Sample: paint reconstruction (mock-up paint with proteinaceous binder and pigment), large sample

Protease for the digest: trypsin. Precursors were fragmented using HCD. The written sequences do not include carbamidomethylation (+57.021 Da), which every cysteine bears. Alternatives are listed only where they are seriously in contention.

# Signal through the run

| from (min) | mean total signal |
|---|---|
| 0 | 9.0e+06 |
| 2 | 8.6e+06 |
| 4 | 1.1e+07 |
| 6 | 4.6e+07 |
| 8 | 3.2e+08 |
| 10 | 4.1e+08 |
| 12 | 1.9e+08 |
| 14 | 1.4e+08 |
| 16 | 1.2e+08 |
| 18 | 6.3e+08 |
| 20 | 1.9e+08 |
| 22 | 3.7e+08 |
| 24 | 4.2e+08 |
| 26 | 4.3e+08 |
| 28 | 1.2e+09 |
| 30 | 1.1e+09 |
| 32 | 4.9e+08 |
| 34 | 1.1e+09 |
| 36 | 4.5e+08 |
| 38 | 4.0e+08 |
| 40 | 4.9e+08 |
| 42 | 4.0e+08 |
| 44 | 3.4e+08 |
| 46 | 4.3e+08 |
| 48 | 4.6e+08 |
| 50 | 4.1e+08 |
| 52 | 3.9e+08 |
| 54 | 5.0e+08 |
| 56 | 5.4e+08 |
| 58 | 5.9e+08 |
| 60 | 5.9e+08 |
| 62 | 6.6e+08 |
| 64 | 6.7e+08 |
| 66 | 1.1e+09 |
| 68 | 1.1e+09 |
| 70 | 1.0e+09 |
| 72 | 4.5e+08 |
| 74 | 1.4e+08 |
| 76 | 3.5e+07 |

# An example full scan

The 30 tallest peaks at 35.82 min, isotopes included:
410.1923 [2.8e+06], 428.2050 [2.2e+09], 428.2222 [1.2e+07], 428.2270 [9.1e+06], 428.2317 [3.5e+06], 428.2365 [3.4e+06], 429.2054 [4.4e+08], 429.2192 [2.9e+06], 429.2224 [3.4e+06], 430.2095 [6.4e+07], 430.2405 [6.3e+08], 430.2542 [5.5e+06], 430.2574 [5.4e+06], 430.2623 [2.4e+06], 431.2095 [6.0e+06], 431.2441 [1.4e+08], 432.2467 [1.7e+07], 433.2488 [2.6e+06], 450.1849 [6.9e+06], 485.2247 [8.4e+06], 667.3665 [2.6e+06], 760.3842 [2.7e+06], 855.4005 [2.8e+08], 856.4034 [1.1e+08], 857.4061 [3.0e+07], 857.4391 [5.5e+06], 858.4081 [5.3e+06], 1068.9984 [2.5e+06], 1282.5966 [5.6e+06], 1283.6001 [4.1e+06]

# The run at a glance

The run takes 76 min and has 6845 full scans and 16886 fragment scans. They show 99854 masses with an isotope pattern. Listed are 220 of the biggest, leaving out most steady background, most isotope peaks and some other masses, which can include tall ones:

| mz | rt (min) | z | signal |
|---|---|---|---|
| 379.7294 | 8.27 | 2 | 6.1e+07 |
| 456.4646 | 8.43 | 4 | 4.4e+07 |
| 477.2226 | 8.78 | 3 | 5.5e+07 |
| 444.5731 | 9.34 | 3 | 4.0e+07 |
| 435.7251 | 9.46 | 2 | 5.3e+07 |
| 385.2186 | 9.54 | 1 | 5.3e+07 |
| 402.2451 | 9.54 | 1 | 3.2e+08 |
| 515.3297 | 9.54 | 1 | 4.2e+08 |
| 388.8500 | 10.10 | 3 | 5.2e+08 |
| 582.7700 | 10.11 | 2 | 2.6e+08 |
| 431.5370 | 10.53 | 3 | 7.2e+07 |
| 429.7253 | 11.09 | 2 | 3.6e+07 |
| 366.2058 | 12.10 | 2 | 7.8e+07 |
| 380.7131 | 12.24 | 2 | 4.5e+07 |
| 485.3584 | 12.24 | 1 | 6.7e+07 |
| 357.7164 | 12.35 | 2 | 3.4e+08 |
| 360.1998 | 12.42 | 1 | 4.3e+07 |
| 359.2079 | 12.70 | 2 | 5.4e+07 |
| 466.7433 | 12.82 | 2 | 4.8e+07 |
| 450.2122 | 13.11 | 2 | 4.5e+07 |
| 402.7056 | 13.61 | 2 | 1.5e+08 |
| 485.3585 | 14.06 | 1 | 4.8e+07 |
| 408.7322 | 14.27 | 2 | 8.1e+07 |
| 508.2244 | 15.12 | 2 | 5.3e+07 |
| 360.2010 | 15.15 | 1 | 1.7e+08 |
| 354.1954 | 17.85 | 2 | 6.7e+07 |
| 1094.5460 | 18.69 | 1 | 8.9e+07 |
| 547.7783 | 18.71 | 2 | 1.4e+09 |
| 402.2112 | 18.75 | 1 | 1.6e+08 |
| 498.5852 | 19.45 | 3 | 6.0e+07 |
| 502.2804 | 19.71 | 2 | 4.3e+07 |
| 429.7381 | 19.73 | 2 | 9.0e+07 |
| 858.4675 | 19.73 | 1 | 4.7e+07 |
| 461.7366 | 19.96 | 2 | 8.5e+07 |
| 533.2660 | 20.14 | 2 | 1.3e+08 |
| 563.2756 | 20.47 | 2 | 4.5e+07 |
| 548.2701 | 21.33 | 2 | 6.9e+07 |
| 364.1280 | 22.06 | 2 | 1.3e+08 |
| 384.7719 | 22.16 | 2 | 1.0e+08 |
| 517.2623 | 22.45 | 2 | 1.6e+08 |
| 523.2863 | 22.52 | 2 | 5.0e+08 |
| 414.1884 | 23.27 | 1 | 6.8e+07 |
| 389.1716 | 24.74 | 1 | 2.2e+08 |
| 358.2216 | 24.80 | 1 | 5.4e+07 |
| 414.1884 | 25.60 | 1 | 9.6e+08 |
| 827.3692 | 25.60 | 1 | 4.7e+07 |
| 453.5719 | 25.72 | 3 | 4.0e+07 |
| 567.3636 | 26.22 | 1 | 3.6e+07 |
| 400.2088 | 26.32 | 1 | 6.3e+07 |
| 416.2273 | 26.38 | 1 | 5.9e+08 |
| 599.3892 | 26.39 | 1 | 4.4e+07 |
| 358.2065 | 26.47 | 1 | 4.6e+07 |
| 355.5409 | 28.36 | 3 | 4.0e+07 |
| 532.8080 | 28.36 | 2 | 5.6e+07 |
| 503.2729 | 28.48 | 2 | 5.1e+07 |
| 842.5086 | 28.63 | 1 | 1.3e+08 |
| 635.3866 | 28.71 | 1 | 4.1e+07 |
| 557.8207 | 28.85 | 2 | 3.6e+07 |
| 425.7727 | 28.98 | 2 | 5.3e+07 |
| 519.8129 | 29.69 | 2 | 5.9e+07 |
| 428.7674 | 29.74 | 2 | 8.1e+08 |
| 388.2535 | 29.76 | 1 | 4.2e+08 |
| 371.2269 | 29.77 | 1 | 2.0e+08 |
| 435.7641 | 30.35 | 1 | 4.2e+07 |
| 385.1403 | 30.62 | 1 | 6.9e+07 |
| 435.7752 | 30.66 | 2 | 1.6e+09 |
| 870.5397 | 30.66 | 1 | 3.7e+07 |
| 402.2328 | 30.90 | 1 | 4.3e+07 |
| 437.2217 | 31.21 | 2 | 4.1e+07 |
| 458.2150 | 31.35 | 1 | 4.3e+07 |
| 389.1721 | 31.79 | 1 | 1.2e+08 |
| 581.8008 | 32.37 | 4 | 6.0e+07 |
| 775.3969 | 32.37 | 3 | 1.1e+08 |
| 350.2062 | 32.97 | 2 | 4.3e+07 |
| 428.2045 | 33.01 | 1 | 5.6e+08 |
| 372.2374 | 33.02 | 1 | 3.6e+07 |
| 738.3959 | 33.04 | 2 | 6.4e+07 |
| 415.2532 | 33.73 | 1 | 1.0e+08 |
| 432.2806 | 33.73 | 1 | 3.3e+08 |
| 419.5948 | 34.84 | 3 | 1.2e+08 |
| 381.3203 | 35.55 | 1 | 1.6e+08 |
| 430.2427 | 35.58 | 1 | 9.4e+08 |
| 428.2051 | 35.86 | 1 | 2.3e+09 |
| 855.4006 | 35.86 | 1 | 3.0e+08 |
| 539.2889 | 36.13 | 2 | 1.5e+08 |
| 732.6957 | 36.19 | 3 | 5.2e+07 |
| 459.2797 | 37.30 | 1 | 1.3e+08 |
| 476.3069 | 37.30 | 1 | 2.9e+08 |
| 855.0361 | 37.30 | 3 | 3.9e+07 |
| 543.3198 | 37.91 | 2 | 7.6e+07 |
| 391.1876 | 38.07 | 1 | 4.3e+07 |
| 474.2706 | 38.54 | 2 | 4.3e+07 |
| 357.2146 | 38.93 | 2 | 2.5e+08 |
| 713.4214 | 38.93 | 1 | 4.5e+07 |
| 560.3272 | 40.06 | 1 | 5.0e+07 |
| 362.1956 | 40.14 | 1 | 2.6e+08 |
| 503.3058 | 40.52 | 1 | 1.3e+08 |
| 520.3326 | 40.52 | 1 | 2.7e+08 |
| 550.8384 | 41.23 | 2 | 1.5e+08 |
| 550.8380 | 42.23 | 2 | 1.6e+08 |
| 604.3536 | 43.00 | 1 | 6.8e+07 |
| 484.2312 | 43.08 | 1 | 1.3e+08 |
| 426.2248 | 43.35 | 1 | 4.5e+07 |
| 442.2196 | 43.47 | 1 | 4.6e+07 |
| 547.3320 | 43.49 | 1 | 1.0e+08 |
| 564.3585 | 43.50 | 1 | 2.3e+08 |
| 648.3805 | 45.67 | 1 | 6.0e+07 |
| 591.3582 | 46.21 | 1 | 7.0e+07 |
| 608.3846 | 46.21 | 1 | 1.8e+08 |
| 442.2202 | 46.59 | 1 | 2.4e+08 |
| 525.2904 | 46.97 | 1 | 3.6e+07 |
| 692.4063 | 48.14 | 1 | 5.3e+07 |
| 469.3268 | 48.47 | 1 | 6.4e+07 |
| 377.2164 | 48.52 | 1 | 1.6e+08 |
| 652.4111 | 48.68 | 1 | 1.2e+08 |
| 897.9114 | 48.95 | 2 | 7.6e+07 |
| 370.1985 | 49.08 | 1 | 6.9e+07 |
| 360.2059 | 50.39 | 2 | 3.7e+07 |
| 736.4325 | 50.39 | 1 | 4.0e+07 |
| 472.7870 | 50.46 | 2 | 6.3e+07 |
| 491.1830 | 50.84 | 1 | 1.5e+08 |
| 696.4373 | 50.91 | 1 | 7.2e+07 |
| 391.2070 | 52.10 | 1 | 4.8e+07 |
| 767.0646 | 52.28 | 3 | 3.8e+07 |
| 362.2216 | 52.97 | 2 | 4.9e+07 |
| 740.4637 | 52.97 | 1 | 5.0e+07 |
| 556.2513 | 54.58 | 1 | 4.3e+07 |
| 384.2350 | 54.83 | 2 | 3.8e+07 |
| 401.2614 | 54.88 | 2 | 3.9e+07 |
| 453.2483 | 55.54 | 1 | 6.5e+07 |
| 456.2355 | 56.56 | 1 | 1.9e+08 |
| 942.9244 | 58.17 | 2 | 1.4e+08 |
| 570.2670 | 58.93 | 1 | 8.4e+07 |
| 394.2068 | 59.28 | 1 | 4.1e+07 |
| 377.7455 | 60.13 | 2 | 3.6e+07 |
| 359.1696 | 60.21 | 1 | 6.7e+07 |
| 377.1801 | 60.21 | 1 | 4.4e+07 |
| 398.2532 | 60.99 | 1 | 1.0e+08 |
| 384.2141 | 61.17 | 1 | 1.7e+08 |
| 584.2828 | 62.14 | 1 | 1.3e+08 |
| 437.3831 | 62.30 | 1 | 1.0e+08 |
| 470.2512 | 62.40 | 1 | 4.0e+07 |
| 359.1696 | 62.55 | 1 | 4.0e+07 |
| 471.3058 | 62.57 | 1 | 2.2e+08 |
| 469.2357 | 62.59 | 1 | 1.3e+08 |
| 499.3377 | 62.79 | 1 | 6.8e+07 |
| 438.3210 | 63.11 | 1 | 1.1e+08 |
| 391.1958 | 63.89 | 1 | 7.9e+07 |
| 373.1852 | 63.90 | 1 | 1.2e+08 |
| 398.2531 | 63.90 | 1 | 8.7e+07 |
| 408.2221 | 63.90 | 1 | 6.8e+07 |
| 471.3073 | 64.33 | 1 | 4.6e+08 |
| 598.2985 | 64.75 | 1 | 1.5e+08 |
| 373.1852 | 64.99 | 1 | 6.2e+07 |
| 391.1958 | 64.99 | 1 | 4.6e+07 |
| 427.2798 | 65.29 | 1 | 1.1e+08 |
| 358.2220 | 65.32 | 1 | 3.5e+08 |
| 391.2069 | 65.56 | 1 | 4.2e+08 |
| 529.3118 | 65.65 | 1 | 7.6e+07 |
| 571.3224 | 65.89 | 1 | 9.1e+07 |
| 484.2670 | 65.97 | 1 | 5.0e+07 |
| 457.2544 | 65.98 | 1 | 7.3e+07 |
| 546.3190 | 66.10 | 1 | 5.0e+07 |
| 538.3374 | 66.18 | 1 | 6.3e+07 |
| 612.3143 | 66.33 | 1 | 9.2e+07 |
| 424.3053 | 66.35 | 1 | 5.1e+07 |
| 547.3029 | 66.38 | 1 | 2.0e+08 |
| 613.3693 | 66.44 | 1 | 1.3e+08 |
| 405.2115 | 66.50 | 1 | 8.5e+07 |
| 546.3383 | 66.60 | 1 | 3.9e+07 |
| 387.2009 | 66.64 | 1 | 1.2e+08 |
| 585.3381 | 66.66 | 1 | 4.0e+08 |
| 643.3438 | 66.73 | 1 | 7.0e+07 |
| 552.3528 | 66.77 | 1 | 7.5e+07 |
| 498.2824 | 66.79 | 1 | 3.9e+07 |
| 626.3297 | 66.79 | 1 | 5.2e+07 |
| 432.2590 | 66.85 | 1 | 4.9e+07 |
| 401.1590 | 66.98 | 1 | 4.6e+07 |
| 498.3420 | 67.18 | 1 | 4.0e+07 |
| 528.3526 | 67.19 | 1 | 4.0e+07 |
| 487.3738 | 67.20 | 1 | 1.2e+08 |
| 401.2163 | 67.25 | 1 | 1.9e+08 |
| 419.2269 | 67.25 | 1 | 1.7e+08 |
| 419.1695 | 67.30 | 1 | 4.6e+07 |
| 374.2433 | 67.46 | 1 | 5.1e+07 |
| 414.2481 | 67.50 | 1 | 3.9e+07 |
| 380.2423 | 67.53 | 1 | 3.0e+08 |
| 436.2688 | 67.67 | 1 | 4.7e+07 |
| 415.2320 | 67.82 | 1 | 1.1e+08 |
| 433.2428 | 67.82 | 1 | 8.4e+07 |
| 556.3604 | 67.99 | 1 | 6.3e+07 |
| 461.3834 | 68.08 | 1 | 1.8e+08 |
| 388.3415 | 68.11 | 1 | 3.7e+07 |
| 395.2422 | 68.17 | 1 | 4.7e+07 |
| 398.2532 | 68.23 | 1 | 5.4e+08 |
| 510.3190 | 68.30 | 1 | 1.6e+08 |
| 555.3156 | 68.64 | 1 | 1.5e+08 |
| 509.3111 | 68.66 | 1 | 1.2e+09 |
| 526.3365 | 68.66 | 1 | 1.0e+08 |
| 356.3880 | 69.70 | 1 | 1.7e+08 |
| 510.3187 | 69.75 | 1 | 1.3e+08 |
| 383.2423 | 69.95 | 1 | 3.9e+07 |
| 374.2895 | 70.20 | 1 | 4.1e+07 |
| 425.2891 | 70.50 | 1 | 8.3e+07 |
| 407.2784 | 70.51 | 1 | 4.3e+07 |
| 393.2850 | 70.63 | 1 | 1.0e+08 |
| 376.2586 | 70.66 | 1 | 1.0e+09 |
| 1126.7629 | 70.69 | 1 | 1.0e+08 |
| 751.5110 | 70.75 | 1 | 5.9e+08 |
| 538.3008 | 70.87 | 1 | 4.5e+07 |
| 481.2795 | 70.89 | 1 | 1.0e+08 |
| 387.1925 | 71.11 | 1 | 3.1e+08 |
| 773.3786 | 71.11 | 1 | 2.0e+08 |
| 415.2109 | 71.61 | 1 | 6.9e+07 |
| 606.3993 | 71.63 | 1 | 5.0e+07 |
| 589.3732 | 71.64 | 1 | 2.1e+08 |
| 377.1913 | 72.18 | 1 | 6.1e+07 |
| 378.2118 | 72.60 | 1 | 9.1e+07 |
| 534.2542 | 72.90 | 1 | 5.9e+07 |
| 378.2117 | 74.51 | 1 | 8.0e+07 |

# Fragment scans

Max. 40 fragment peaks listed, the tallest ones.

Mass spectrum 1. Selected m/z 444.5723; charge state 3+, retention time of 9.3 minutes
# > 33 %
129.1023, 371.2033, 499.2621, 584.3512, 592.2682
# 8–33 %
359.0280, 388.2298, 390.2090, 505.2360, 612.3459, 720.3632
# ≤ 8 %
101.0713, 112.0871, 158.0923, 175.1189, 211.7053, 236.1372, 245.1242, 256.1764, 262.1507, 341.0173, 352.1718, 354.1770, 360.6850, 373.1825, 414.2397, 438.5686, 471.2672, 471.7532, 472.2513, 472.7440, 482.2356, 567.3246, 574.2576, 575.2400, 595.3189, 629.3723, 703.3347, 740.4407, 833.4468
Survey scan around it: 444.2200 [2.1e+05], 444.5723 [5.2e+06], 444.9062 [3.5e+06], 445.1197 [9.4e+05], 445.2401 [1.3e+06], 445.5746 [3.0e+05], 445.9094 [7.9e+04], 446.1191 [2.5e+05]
Fragment annotation:
592.2682,y5
499.2621,b4
371.2033,b3
584.3512,a5
390.2090,y3
612.3459,b5
720.3632,y6
505.2360,y4
175.1189,y1
595.3189,b5-NH3
360.6850,y6(2+)
574.2576,y5-H2O
482.2356,b4-NH3
740.4407,b6
438.5686,p-H2O(3+)
414.2397,b7(2+)
472.2513,y8-H2O(2+)
471.2672,a4
262.1507,y2
373.1825,y3-NH3
471.7532,b8(2+)
472.7440,y8-NH3(2+)
354.1770,b3-NH3
101.0713,imm(Q)
703.3347,y6-NH3
158.0923,y1-NH3
575.2400,y5-NH3
833.4468,y7
112.0871,imm(R-NH3)
352.1718,y6-NH3(2+)
256.1764,b2
245.1242,y2-NH3
Putative peptide: RVDQLKSDQSR
Reliability: very high, 99%

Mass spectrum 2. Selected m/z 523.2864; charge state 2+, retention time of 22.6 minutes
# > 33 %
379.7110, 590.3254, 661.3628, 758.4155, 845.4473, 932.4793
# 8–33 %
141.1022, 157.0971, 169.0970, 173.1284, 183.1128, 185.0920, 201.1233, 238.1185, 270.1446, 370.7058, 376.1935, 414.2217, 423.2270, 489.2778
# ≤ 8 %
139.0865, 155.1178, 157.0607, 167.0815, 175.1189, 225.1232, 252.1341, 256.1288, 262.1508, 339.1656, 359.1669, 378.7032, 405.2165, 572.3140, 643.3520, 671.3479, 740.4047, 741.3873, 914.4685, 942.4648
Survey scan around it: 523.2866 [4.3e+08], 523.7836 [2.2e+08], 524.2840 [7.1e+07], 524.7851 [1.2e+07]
Fragment annotation:
758.4155,y7
590.3254,y5
661.3628,y6
379.7110,y7(2+)
845.4473,y8
932.4793,y9
238.1185,int(SPA-H2O)
183.1128,b2-H2O
489.2778,y4
270.1446,b3-H2O
370.7058,y7-H2O(2+)
376.1935,y3
414.2217,y8-H2O(2+)
173.1284,a2
157.0971,int(SP-CO)
169.0970,int(PA)
185.0920,int(SP)
141.1022,int(PA-CO)
201.1233,b2
423.2270,y8(2+)
643.3520,y6-H2O
256.1288,int(SPA)
175.1189,y1
914.4685,y9-H2O
167.0815,int(SP-H2O)
359.1669,y3-NH3
741.3873,y7-NH3
740.4047,y7-H2O
262.1508,y2
572.3140,y5-H2O
Putative peptide: LSSPATLNSR
Reliability: very high, 99%

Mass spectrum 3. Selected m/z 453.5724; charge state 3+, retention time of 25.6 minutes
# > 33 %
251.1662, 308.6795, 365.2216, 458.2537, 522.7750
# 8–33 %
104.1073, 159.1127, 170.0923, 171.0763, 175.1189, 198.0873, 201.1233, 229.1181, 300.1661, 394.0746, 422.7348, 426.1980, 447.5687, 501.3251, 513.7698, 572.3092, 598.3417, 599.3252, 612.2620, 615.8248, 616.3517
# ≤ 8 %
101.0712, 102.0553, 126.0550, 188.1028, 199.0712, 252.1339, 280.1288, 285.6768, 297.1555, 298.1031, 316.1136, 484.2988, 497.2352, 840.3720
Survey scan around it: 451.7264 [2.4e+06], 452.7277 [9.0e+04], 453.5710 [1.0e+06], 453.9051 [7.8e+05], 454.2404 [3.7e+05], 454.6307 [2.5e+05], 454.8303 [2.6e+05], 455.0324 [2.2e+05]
Fragment annotation:
365.2216,y6(2+)
251.1662,y4(2+)
308.6795,y5(2+)
458.2537,y8(2+)
522.7750,y9(2+)
612.2620,b6-H2O
513.7698,y9-H2O(2+)
447.5687,p-H2O(3+)
175.1189,y1
599.3252,y5-NH3
572.3092,y10(2+)
422.7348,y7(2+)
198.0873,b2-H2O
501.3251,y4
229.1181,int(VE)
201.1233,int(VE-CO)
616.3517,y5
615.8248,y11(2+)
426.1980,b4-H2O
300.1661,y5-NH3(2+)
102.0553,imm(E)
297.1555,b3-H2O
484.2988,y4-NH3
497.2352,b5-H2O
298.1031,int(EAD-H2O)
316.1136,int(EAD)
840.3720,b8-H2O
188.1028,a2
101.0712,a1
199.0712,b2-NH3
Putative peptide: QSVEADIN[Deamidated]GLRR
Reliability: very high, 99%

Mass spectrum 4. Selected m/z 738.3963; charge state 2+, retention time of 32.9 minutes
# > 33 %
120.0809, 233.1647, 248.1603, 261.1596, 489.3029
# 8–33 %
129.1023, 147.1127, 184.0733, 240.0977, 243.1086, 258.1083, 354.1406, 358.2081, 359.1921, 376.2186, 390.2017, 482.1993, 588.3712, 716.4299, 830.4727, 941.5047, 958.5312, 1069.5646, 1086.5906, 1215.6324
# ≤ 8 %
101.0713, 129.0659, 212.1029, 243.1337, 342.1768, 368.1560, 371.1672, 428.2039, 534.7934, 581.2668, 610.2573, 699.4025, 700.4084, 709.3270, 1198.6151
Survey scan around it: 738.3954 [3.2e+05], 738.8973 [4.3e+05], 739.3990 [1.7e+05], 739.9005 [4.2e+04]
Fragment annotation:
233.1647,a2
120.0809,imm(F)
489.3029,y4
261.1596,b2
248.1603,y2
830.4727,y7
359.1921,y3-NH3
376.2186,y3
1215.6324,y10
588.3712,y5
240.0977,int(EQ-H2O)
958.5312,y8
358.2081,y3-H2O
941.5047,y8-NH3
1086.5906,y9
1069.5646,y9-NH3
147.1127,y1
390.2017,b3
716.4299,y6
243.1086,int(QN)
129.1023,y1-H2O
258.1083,int(EQ)
1198.6151,y10-NH3
534.7934,y9-H2O(2+)
371.1672,int(QQN)
342.1768,int(NQV)
699.4025,y6-NH3
101.0713,imm(Q)
243.1337,int(LE)
Putative peptide: FLEQQNQVLQTK
Reliability: very high, 99%

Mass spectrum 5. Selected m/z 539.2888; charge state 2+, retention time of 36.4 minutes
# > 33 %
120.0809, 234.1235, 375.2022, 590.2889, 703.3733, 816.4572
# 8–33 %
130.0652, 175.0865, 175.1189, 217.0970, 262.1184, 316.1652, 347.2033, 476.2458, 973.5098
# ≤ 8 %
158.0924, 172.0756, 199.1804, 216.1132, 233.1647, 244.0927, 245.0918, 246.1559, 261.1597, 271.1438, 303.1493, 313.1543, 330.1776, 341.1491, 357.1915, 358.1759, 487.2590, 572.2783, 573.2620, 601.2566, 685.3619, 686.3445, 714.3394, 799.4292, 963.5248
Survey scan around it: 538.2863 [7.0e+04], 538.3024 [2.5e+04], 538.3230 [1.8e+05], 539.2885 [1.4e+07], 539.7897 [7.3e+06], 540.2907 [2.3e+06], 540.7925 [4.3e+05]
Fragment annotation:
703.3733,y6
816.4572,y7
234.1235,a2
590.2889,y5
120.0809,imm(F)
375.2022,b3
262.1184,b2
347.2033,y3
175.1189,y1
476.2458,y4
357.1915,b3-H2O
573.2620,y5-NH3
358.1759,b3-NH3
233.1647,int(FL-CO)
245.0918,b2-NH3
330.1776,y3-NH3
799.4292,y7-NH3
244.0927,int(NE)
963.5248,y8
261.1597,int(FL)
246.1559,y2
714.3394,b6-NH3
686.3445,y6-NH3
158.0924,y1-NH3
685.3619,y6-H2O
572.2783,y5-H2O
Putative peptide: NFLINETAR
Reliability: very high, 99%

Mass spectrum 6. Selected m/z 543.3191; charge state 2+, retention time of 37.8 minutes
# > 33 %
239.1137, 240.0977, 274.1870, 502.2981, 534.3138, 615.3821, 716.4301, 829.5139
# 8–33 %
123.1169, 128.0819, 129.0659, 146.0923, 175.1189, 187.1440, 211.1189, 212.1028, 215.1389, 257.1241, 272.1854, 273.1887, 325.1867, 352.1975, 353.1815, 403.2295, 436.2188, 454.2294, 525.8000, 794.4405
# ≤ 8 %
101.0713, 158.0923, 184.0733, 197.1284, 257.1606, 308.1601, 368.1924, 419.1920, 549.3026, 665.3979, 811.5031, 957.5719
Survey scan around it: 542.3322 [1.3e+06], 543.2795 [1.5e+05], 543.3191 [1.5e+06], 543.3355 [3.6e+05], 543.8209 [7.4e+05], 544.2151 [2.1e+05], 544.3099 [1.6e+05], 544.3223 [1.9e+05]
Fragment annotation:
716.4301,y6
829.5139,y7
534.3138,p-H2O(2+)
274.1870,y2
615.3821,y5
502.2981,y4
240.0977,b2-NH3
239.1137,b2-H2O
403.2295,y3
175.1189,y1
454.2294,b4-NH3
353.1815,b3-NH3
257.1241,b2
215.1389,int(LT)
187.1440,int(LT-CO)
794.4405,b7-H2O
352.1975,b3-H2O
257.1606,y2-NH3
101.0713,a1
197.1284,int(LT-H2O)
158.0923,y1-NH3
957.5719,y8
665.3979,b6-H2O
811.5031,y7-H2O
Putative peptide: QQLTLVEVR
Reliability: very high, 99%

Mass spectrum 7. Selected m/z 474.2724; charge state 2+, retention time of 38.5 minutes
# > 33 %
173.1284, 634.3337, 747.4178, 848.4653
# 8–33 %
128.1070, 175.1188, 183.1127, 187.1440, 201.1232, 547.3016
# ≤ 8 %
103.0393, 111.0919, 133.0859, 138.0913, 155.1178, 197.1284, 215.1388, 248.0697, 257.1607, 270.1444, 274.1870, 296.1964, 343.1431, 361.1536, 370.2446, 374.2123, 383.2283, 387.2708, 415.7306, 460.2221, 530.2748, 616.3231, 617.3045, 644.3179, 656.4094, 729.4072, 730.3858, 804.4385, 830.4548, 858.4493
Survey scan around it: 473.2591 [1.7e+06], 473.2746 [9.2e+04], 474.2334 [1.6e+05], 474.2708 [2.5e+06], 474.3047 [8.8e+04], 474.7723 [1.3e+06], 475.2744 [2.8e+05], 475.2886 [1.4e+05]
Fragment annotation:
747.4178,y6
634.3337,y5
848.4653,y7
173.1284,a2
201.1232,b2
547.3016,y4
187.1440,int(TL-CO)
175.1188,y1
183.1127,b2-H2O
387.2708,y3
830.4548,y7-H2O
361.1536,int(LSC)
296.1964,b3-H2O
729.4072,y6-H2O
274.1870,y2
215.1388,int(TL)
415.7306,y7-H2O(2+)
248.0697,int(SC)
616.3231,y5-H2O
257.1607,y2-NH3
530.2748,y4-NH3
343.1431,int(LSC-H2O)
370.2446,y3-NH3
197.1284,int(TL-H2O)
460.2221,int(SCLV)
730.3858,y6-NH3
383.2283,b4-H2O
617.3045,y5-NH3
374.2123,y6(2+)
Putative peptide: VTLSCLVR
Reliability: very high, 99%

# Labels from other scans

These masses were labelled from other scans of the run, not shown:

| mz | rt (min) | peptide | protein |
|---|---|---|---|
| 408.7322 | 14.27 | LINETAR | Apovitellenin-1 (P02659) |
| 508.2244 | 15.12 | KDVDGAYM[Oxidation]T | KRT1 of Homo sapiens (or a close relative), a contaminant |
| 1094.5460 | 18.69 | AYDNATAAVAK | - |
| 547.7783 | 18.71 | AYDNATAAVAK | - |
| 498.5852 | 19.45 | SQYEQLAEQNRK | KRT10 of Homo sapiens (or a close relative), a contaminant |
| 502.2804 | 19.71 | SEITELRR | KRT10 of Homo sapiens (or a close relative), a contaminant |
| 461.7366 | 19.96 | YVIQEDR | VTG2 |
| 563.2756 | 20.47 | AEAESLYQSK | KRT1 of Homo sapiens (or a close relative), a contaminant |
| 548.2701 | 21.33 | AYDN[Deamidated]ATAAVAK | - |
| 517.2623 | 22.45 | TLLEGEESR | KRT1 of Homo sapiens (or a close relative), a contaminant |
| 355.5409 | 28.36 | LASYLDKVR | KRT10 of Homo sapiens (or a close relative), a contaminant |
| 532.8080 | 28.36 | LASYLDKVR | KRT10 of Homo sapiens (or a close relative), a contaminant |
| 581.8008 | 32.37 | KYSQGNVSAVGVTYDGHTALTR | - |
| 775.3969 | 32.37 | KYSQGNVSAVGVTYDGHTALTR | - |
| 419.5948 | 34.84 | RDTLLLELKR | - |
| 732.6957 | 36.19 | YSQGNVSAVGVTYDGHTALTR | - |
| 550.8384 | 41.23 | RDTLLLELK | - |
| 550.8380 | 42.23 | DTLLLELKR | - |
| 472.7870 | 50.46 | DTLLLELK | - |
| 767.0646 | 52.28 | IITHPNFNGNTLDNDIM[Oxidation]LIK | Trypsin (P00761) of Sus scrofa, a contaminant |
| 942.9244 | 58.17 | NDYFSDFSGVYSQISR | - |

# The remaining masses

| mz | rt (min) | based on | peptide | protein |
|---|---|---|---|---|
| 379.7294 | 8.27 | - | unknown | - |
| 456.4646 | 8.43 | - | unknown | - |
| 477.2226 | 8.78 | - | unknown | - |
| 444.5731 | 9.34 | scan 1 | RVDQLKSDQSR | KRT1 of Homo sapiens (or a close relative), a contaminant |
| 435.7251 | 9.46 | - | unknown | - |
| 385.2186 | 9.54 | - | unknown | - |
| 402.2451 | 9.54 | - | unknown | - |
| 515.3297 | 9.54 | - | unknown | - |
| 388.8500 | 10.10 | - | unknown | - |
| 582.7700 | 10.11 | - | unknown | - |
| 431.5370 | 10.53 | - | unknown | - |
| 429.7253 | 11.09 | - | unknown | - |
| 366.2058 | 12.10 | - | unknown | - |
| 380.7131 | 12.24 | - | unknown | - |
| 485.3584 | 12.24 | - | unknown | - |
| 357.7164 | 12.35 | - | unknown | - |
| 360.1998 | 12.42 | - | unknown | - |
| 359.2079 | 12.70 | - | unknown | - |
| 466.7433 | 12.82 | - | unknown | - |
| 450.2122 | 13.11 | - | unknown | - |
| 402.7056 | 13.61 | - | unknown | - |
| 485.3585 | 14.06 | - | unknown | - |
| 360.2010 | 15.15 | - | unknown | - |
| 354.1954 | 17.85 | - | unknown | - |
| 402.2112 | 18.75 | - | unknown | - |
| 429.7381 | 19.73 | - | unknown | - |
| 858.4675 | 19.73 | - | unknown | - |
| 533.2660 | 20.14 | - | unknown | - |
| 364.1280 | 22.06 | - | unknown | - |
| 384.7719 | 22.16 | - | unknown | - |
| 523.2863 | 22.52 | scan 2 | LSSPATLNSR | Trypsin (P00761) of Sus scrofa, a contaminant |
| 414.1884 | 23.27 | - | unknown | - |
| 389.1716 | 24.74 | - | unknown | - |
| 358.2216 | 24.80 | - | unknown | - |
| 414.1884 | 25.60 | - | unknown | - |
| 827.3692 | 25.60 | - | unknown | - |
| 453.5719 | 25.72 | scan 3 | QSVEADIN[Deamidated]GLRR | KRT10 of Homo sapiens (or a close relative), a contaminant |
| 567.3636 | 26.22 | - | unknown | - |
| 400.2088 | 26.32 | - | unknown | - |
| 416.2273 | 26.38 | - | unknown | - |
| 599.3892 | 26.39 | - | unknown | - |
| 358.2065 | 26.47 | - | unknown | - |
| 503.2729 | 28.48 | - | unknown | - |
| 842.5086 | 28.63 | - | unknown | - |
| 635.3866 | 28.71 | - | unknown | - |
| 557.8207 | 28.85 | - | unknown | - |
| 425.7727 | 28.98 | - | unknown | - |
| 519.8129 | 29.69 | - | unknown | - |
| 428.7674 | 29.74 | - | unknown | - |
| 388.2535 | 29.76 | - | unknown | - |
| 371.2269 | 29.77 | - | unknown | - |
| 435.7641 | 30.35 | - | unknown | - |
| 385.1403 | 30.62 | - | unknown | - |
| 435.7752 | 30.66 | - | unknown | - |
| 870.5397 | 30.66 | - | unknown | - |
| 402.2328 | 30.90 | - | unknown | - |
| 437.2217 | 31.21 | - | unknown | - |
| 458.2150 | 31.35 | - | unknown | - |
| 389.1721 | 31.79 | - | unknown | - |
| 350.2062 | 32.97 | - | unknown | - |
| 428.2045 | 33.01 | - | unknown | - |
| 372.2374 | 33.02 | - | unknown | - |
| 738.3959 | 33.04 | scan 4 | FLEQQNQVLQTK | KRT2 of Homo sapiens (or a close relative), a contaminant |
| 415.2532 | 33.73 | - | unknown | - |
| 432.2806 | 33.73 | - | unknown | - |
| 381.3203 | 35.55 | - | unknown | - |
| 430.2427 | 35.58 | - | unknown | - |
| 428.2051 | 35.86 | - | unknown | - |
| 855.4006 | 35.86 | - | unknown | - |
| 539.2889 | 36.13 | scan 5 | NFLINETAR | Apovitellenin-1 (P02659) |
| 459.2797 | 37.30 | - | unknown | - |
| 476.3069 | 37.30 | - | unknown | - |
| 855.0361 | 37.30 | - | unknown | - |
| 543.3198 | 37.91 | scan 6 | QQLTLVEVR | VTG2 |
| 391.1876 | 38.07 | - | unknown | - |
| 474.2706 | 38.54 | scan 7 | VTLSCLVR | Ig-like domain-containing protein (A0A8V0XLK0) |
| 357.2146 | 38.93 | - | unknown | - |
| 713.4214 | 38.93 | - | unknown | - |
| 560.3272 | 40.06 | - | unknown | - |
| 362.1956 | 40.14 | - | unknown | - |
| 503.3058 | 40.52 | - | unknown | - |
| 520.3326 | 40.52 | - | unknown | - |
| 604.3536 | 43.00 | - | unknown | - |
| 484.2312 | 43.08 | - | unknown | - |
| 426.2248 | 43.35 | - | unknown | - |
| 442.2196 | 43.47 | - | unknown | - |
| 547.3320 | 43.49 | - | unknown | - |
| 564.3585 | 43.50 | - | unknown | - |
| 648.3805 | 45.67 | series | likely an ethoxylated polymer, in a series with steps of C2H4O | - |
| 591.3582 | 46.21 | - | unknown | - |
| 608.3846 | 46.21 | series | likely an ethoxylated polymer, in a series with steps of C2H4O | - |
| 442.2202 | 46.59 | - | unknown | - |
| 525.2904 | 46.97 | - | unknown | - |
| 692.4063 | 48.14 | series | likely an ethoxylated polymer, in a series with steps of C2H4O | - |
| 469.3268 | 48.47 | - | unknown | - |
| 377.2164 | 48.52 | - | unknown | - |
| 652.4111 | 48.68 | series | likely an ethoxylated polymer, in a series with steps of C2H4O | - |
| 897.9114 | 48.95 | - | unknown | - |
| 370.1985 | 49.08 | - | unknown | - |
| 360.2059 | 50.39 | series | likely an ethoxylated polymer, in a series with steps of C2H4O | - |
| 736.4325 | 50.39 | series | likely an ethoxylated polymer, in a series with steps of C2H4O | - |
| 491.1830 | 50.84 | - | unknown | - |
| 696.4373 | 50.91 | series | likely an ethoxylated polymer, in a series with steps of C2H4O | - |
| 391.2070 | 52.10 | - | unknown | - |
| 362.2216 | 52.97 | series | likely an ethoxylated polymer, in a series with steps of C2H4O | - |
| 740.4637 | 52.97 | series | likely an ethoxylated polymer, in a series with steps of C2H4O | - |
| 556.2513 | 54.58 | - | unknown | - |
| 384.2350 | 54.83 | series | likely an ethoxylated polymer, in a series with steps of C2H4O | - |
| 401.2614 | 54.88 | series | likely an ethoxylated polymer, in a series with steps of C2H4O | - |
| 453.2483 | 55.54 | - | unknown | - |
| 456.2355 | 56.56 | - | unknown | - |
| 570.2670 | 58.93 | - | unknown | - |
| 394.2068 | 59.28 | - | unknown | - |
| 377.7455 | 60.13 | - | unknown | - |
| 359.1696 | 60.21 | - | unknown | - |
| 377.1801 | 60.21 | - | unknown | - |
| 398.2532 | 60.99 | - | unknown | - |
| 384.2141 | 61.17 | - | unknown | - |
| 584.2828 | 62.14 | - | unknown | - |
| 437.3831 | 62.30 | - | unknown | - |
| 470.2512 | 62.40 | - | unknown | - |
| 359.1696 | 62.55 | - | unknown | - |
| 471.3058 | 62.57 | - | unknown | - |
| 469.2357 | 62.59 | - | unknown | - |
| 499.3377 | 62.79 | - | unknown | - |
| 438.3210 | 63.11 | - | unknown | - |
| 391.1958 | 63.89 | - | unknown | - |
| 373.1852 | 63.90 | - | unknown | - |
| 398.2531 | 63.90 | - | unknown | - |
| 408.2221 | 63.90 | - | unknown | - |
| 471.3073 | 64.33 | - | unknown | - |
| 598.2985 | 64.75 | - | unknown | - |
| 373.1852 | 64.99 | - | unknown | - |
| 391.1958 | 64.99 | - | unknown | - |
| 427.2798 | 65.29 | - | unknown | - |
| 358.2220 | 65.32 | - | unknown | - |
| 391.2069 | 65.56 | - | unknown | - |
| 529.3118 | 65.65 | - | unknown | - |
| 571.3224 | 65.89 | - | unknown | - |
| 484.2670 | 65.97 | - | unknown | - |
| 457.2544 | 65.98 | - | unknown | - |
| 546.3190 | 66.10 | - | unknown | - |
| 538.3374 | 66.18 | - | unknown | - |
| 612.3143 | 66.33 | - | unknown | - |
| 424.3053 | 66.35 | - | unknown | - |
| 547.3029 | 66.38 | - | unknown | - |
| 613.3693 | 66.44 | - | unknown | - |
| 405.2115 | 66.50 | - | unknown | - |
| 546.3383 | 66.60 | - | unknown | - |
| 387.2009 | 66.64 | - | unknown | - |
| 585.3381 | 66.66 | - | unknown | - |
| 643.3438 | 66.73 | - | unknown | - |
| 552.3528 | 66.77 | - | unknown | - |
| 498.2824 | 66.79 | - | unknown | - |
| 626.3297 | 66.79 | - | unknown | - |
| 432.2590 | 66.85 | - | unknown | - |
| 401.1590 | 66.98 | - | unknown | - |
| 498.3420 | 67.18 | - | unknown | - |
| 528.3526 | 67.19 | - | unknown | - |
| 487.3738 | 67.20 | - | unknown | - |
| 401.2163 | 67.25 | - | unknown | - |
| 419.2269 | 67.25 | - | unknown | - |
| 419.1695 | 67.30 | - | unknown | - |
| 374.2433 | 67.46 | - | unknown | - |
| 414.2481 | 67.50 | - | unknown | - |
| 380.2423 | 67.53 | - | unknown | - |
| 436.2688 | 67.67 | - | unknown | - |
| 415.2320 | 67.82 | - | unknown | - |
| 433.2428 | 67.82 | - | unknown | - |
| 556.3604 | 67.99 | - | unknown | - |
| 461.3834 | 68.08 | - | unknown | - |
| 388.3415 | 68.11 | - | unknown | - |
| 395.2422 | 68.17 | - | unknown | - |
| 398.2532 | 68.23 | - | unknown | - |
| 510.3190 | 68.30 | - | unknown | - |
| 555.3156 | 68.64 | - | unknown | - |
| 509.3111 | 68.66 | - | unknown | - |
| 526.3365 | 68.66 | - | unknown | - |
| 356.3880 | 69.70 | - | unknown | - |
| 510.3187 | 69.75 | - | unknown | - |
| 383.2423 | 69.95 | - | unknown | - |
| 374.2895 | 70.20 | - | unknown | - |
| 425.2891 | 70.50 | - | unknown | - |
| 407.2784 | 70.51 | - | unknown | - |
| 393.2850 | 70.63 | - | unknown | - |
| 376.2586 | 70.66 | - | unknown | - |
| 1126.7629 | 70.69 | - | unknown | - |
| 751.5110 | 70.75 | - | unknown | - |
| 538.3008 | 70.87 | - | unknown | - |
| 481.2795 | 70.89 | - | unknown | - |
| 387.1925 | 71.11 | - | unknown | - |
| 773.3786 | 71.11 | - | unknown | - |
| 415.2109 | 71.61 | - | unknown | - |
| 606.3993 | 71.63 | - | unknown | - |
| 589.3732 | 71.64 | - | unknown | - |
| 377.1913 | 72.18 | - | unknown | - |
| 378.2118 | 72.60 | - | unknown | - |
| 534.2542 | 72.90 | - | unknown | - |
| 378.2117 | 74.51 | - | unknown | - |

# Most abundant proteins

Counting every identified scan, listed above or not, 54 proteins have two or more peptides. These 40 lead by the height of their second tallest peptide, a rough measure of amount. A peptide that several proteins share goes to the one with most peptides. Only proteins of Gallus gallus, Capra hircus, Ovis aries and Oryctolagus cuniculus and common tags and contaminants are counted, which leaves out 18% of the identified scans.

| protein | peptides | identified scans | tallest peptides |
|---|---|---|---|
| Trypsin (P00761, Sus scrofa), a common contaminant | 24 | 51 | 9.4e+08 5.0e+08 8.5e+07 |
| Keratin, type I cytoskeletal 10 (KRT10, P13645, Homo sapiens), a common contaminant | 64 | 135 | 1.3e+08 1.1e+08 7.3e+07 |
| Apovitellenin-1 (P02659, Gallus gallus) | 13 | 37 | 1.5e+08 8.1e+07 1.6e+07 |
| Vitellogenin-2 (VTG2, P02845, Gallus gallus) | 143 | 184 | 8.5e+07 7.6e+07 3.3e+07 |
| Keratin, type II cytoskeletal 1 (KRT1, P04264, Homo sapiens), a common contaminant | 71 | 145 | 1.6e+08 5.3e+07 4.5e+07 |
| Keratin, type II cytoskeletal 2 epidermal (KRT2, P35908, Homo sapiens), a common contaminant | 76 | 112 | 6.4e+07 3.3e+07 2.1e+07 |
| Keratin, type I cytoskeletal 9 (KRT9, P35527, Homo sapiens), a common contaminant | 27 | 42 | 3.1e+07 2.2e+07 1.2e+07 |
| Ig-like domain-containing protein (A0A8V0XLK0, Gallus gallus) | 28 | 39 | 4.3e+07 1.5e+07 1.2e+07 |
| Apolipoprotein B (APOB, A0A8V0XV56, Gallus gallus) | 73 | 92 | 1.7e+07 1.3e+07 9.6e+06 |
| Keratin, type II cytoskeletal 5 (KRT5, P13647, Homo sapiens), a common contaminant | 43 | 58 | 1.7e+07 1.2e+07 6.0e+06 |
| Vitellogenin-1 (VTG1, P87498, Gallus gallus) | 61 | 74 | 2.3e+07 1.1e+07 1.1e+07 |
| Vitellogenin 3 (VTG3, A0A8V0ZF17, Gallus gallus) | 29 | 32 | 1.6e+07 4.6e+06 4.1e+06 |
| Keratin, type I cytoskeletal 16 (KRT16, P08779, Homo sapiens), a common contaminant | 23 | 27 | 5.6e+06 3.6e+06 3.0e+06 |
| Keratin, type II cytoskeletal 6A (KRT6A, P02538, Homo sapiens), a common contaminant | 23 | 27 | 2.8e+06 2.3e+06 2.1e+06 |
| Keratin, type II microfibrillar, component 7C (P15241, Ovis aries) | 19 | 20 | 2.6e+06 1.9e+06 1.3e+06 |
| Keratin, type I cytoskeletal 14 (KRT14, P02533, Homo sapiens), a common contaminant | 11 | 15 | 2.6e+06 1.9e+06 1.2e+06 |
| Filaggrin-2 (FLG2, Q5D862, Homo sapiens), a common contaminant | 12 | 13 | 1.8e+06 1.7e+06 4.9e+05 |
| Keratin, type I microfibrillar 48 kDa, component 8C-1 (P02534, Ovis aries) | 13 | 18 | 1.3e+06 1.3e+06 9.2e+05 |
| Albumin (ALB, P19121, Gallus gallus) | 11 | 12 | 1.8e+06 1.3e+06 1.2e+06 |
| Apolipoprotein A-I (APOA1, P08250, Gallus gallus) | 5 | 5 | 4.5e+06 1.3e+06 2.1e+05 |
| Ig-like domain-containing protein (A0A8V0XE86, Gallus gallus) | 5 | 9 | 1.1e+07 1.2e+06 2.2e+05 |
| Keratin, type I cytoskeletal 17 (KRT17, Q04695, Homo sapiens), a common contaminant | 4 | 5 | 1.4e+06 9.1e+05 8.5e+05 |
| VH1 protein (VH1, A2N887, Gallus gallus) | 3 | 7 | 2.2e+06 8.7e+05 7.3e+05 |
| IF rod domain-containing protein (LOC102185436, A0A452FL68, Capra hircus) | 2 | 2 | 1.3e+06 8.4e+05 |
| Ig lambda chain C region (P20763, Gallus gallus) | 4 | 6 | 2.2e+07 7.8e+05 2.6e+05 |
| Complement C3 (A0A8V0X8L8, Gallus gallus) | 5 | 5 | 8.1e+05 7.4e+05 6.2e+05 |
| Ovotransferrin (P02789, Gallus gallus) | 6 | 6 | 9.5e+05 6.5e+05 5.6e+05 |
| IF rod domain-containing protein (JEQ12_014353, A0A836D501, Ovis aries) | 2 | 2 | 7.0e+05 6.5e+05 |
| Keratin, type II cytoskeletal 6B (KRT6B, P04259, Homo sapiens), a common contaminant | 2 | 2 | 8.7e+05 6.0e+05 |
| Transcobalamin-2 (TCN2, A0A8V0X783, Gallus gallus) | 2 | 2 | 7.9e+05 4.1e+05 |
| Hornerin (HRNR, Q86YZ3, Homo sapiens), a common contaminant | 10 | 11 | 1.2e+06 3.8e+05 2.5e+05 |
| Desmoplakin (DSP, A0A452EHR7, Capra hircus) | 3 | 3 | 5.4e+05 2.9e+05 0 |
| Ovoinhibitor (SPINK5, P10184, Gallus gallus) | 2 | 2 | 3.2e+06 2.6e+05 |
| IF rod domain-containing protein (LOC102176726, A0A452G3C7, Capra hircus) | 3 | 3 | 7.6e+05 2.5e+05 9.7e+04 |
| Desmoglein-1 (DSG1, Q02413, Homo sapiens), a common contaminant | 5 | 6 | 3.6e+05 2.4e+05 2.0e+05 |
| Dermcidin (DCD, P81605, Homo sapiens), a common contaminant | 5 | 5 | 2.4e+05 2.3e+05 2.1e+05 |
| Keratin, type II microfibrillar, component 5 (P25691, Ovis aries) | 6 | 6 | 3.0e+05 2.1e+05 6.6e+04 |
| Cathepsin E-A-like (CTSEAL, A0A8V0Y8B8, Gallus gallus) | 2 | 2 | 2.6e+05 2.0e+05 |
| Thioredoxin (TXN, P50413, Ovis aries) | 2 | 2 | 4.0e+05 1.8e+05 |
| Arginase-1 (ARG1, Q95KM0, Oryctolagus cuniculus) | 3 | 3 | 1.7e+05 1.7e+05 1.5e+05 |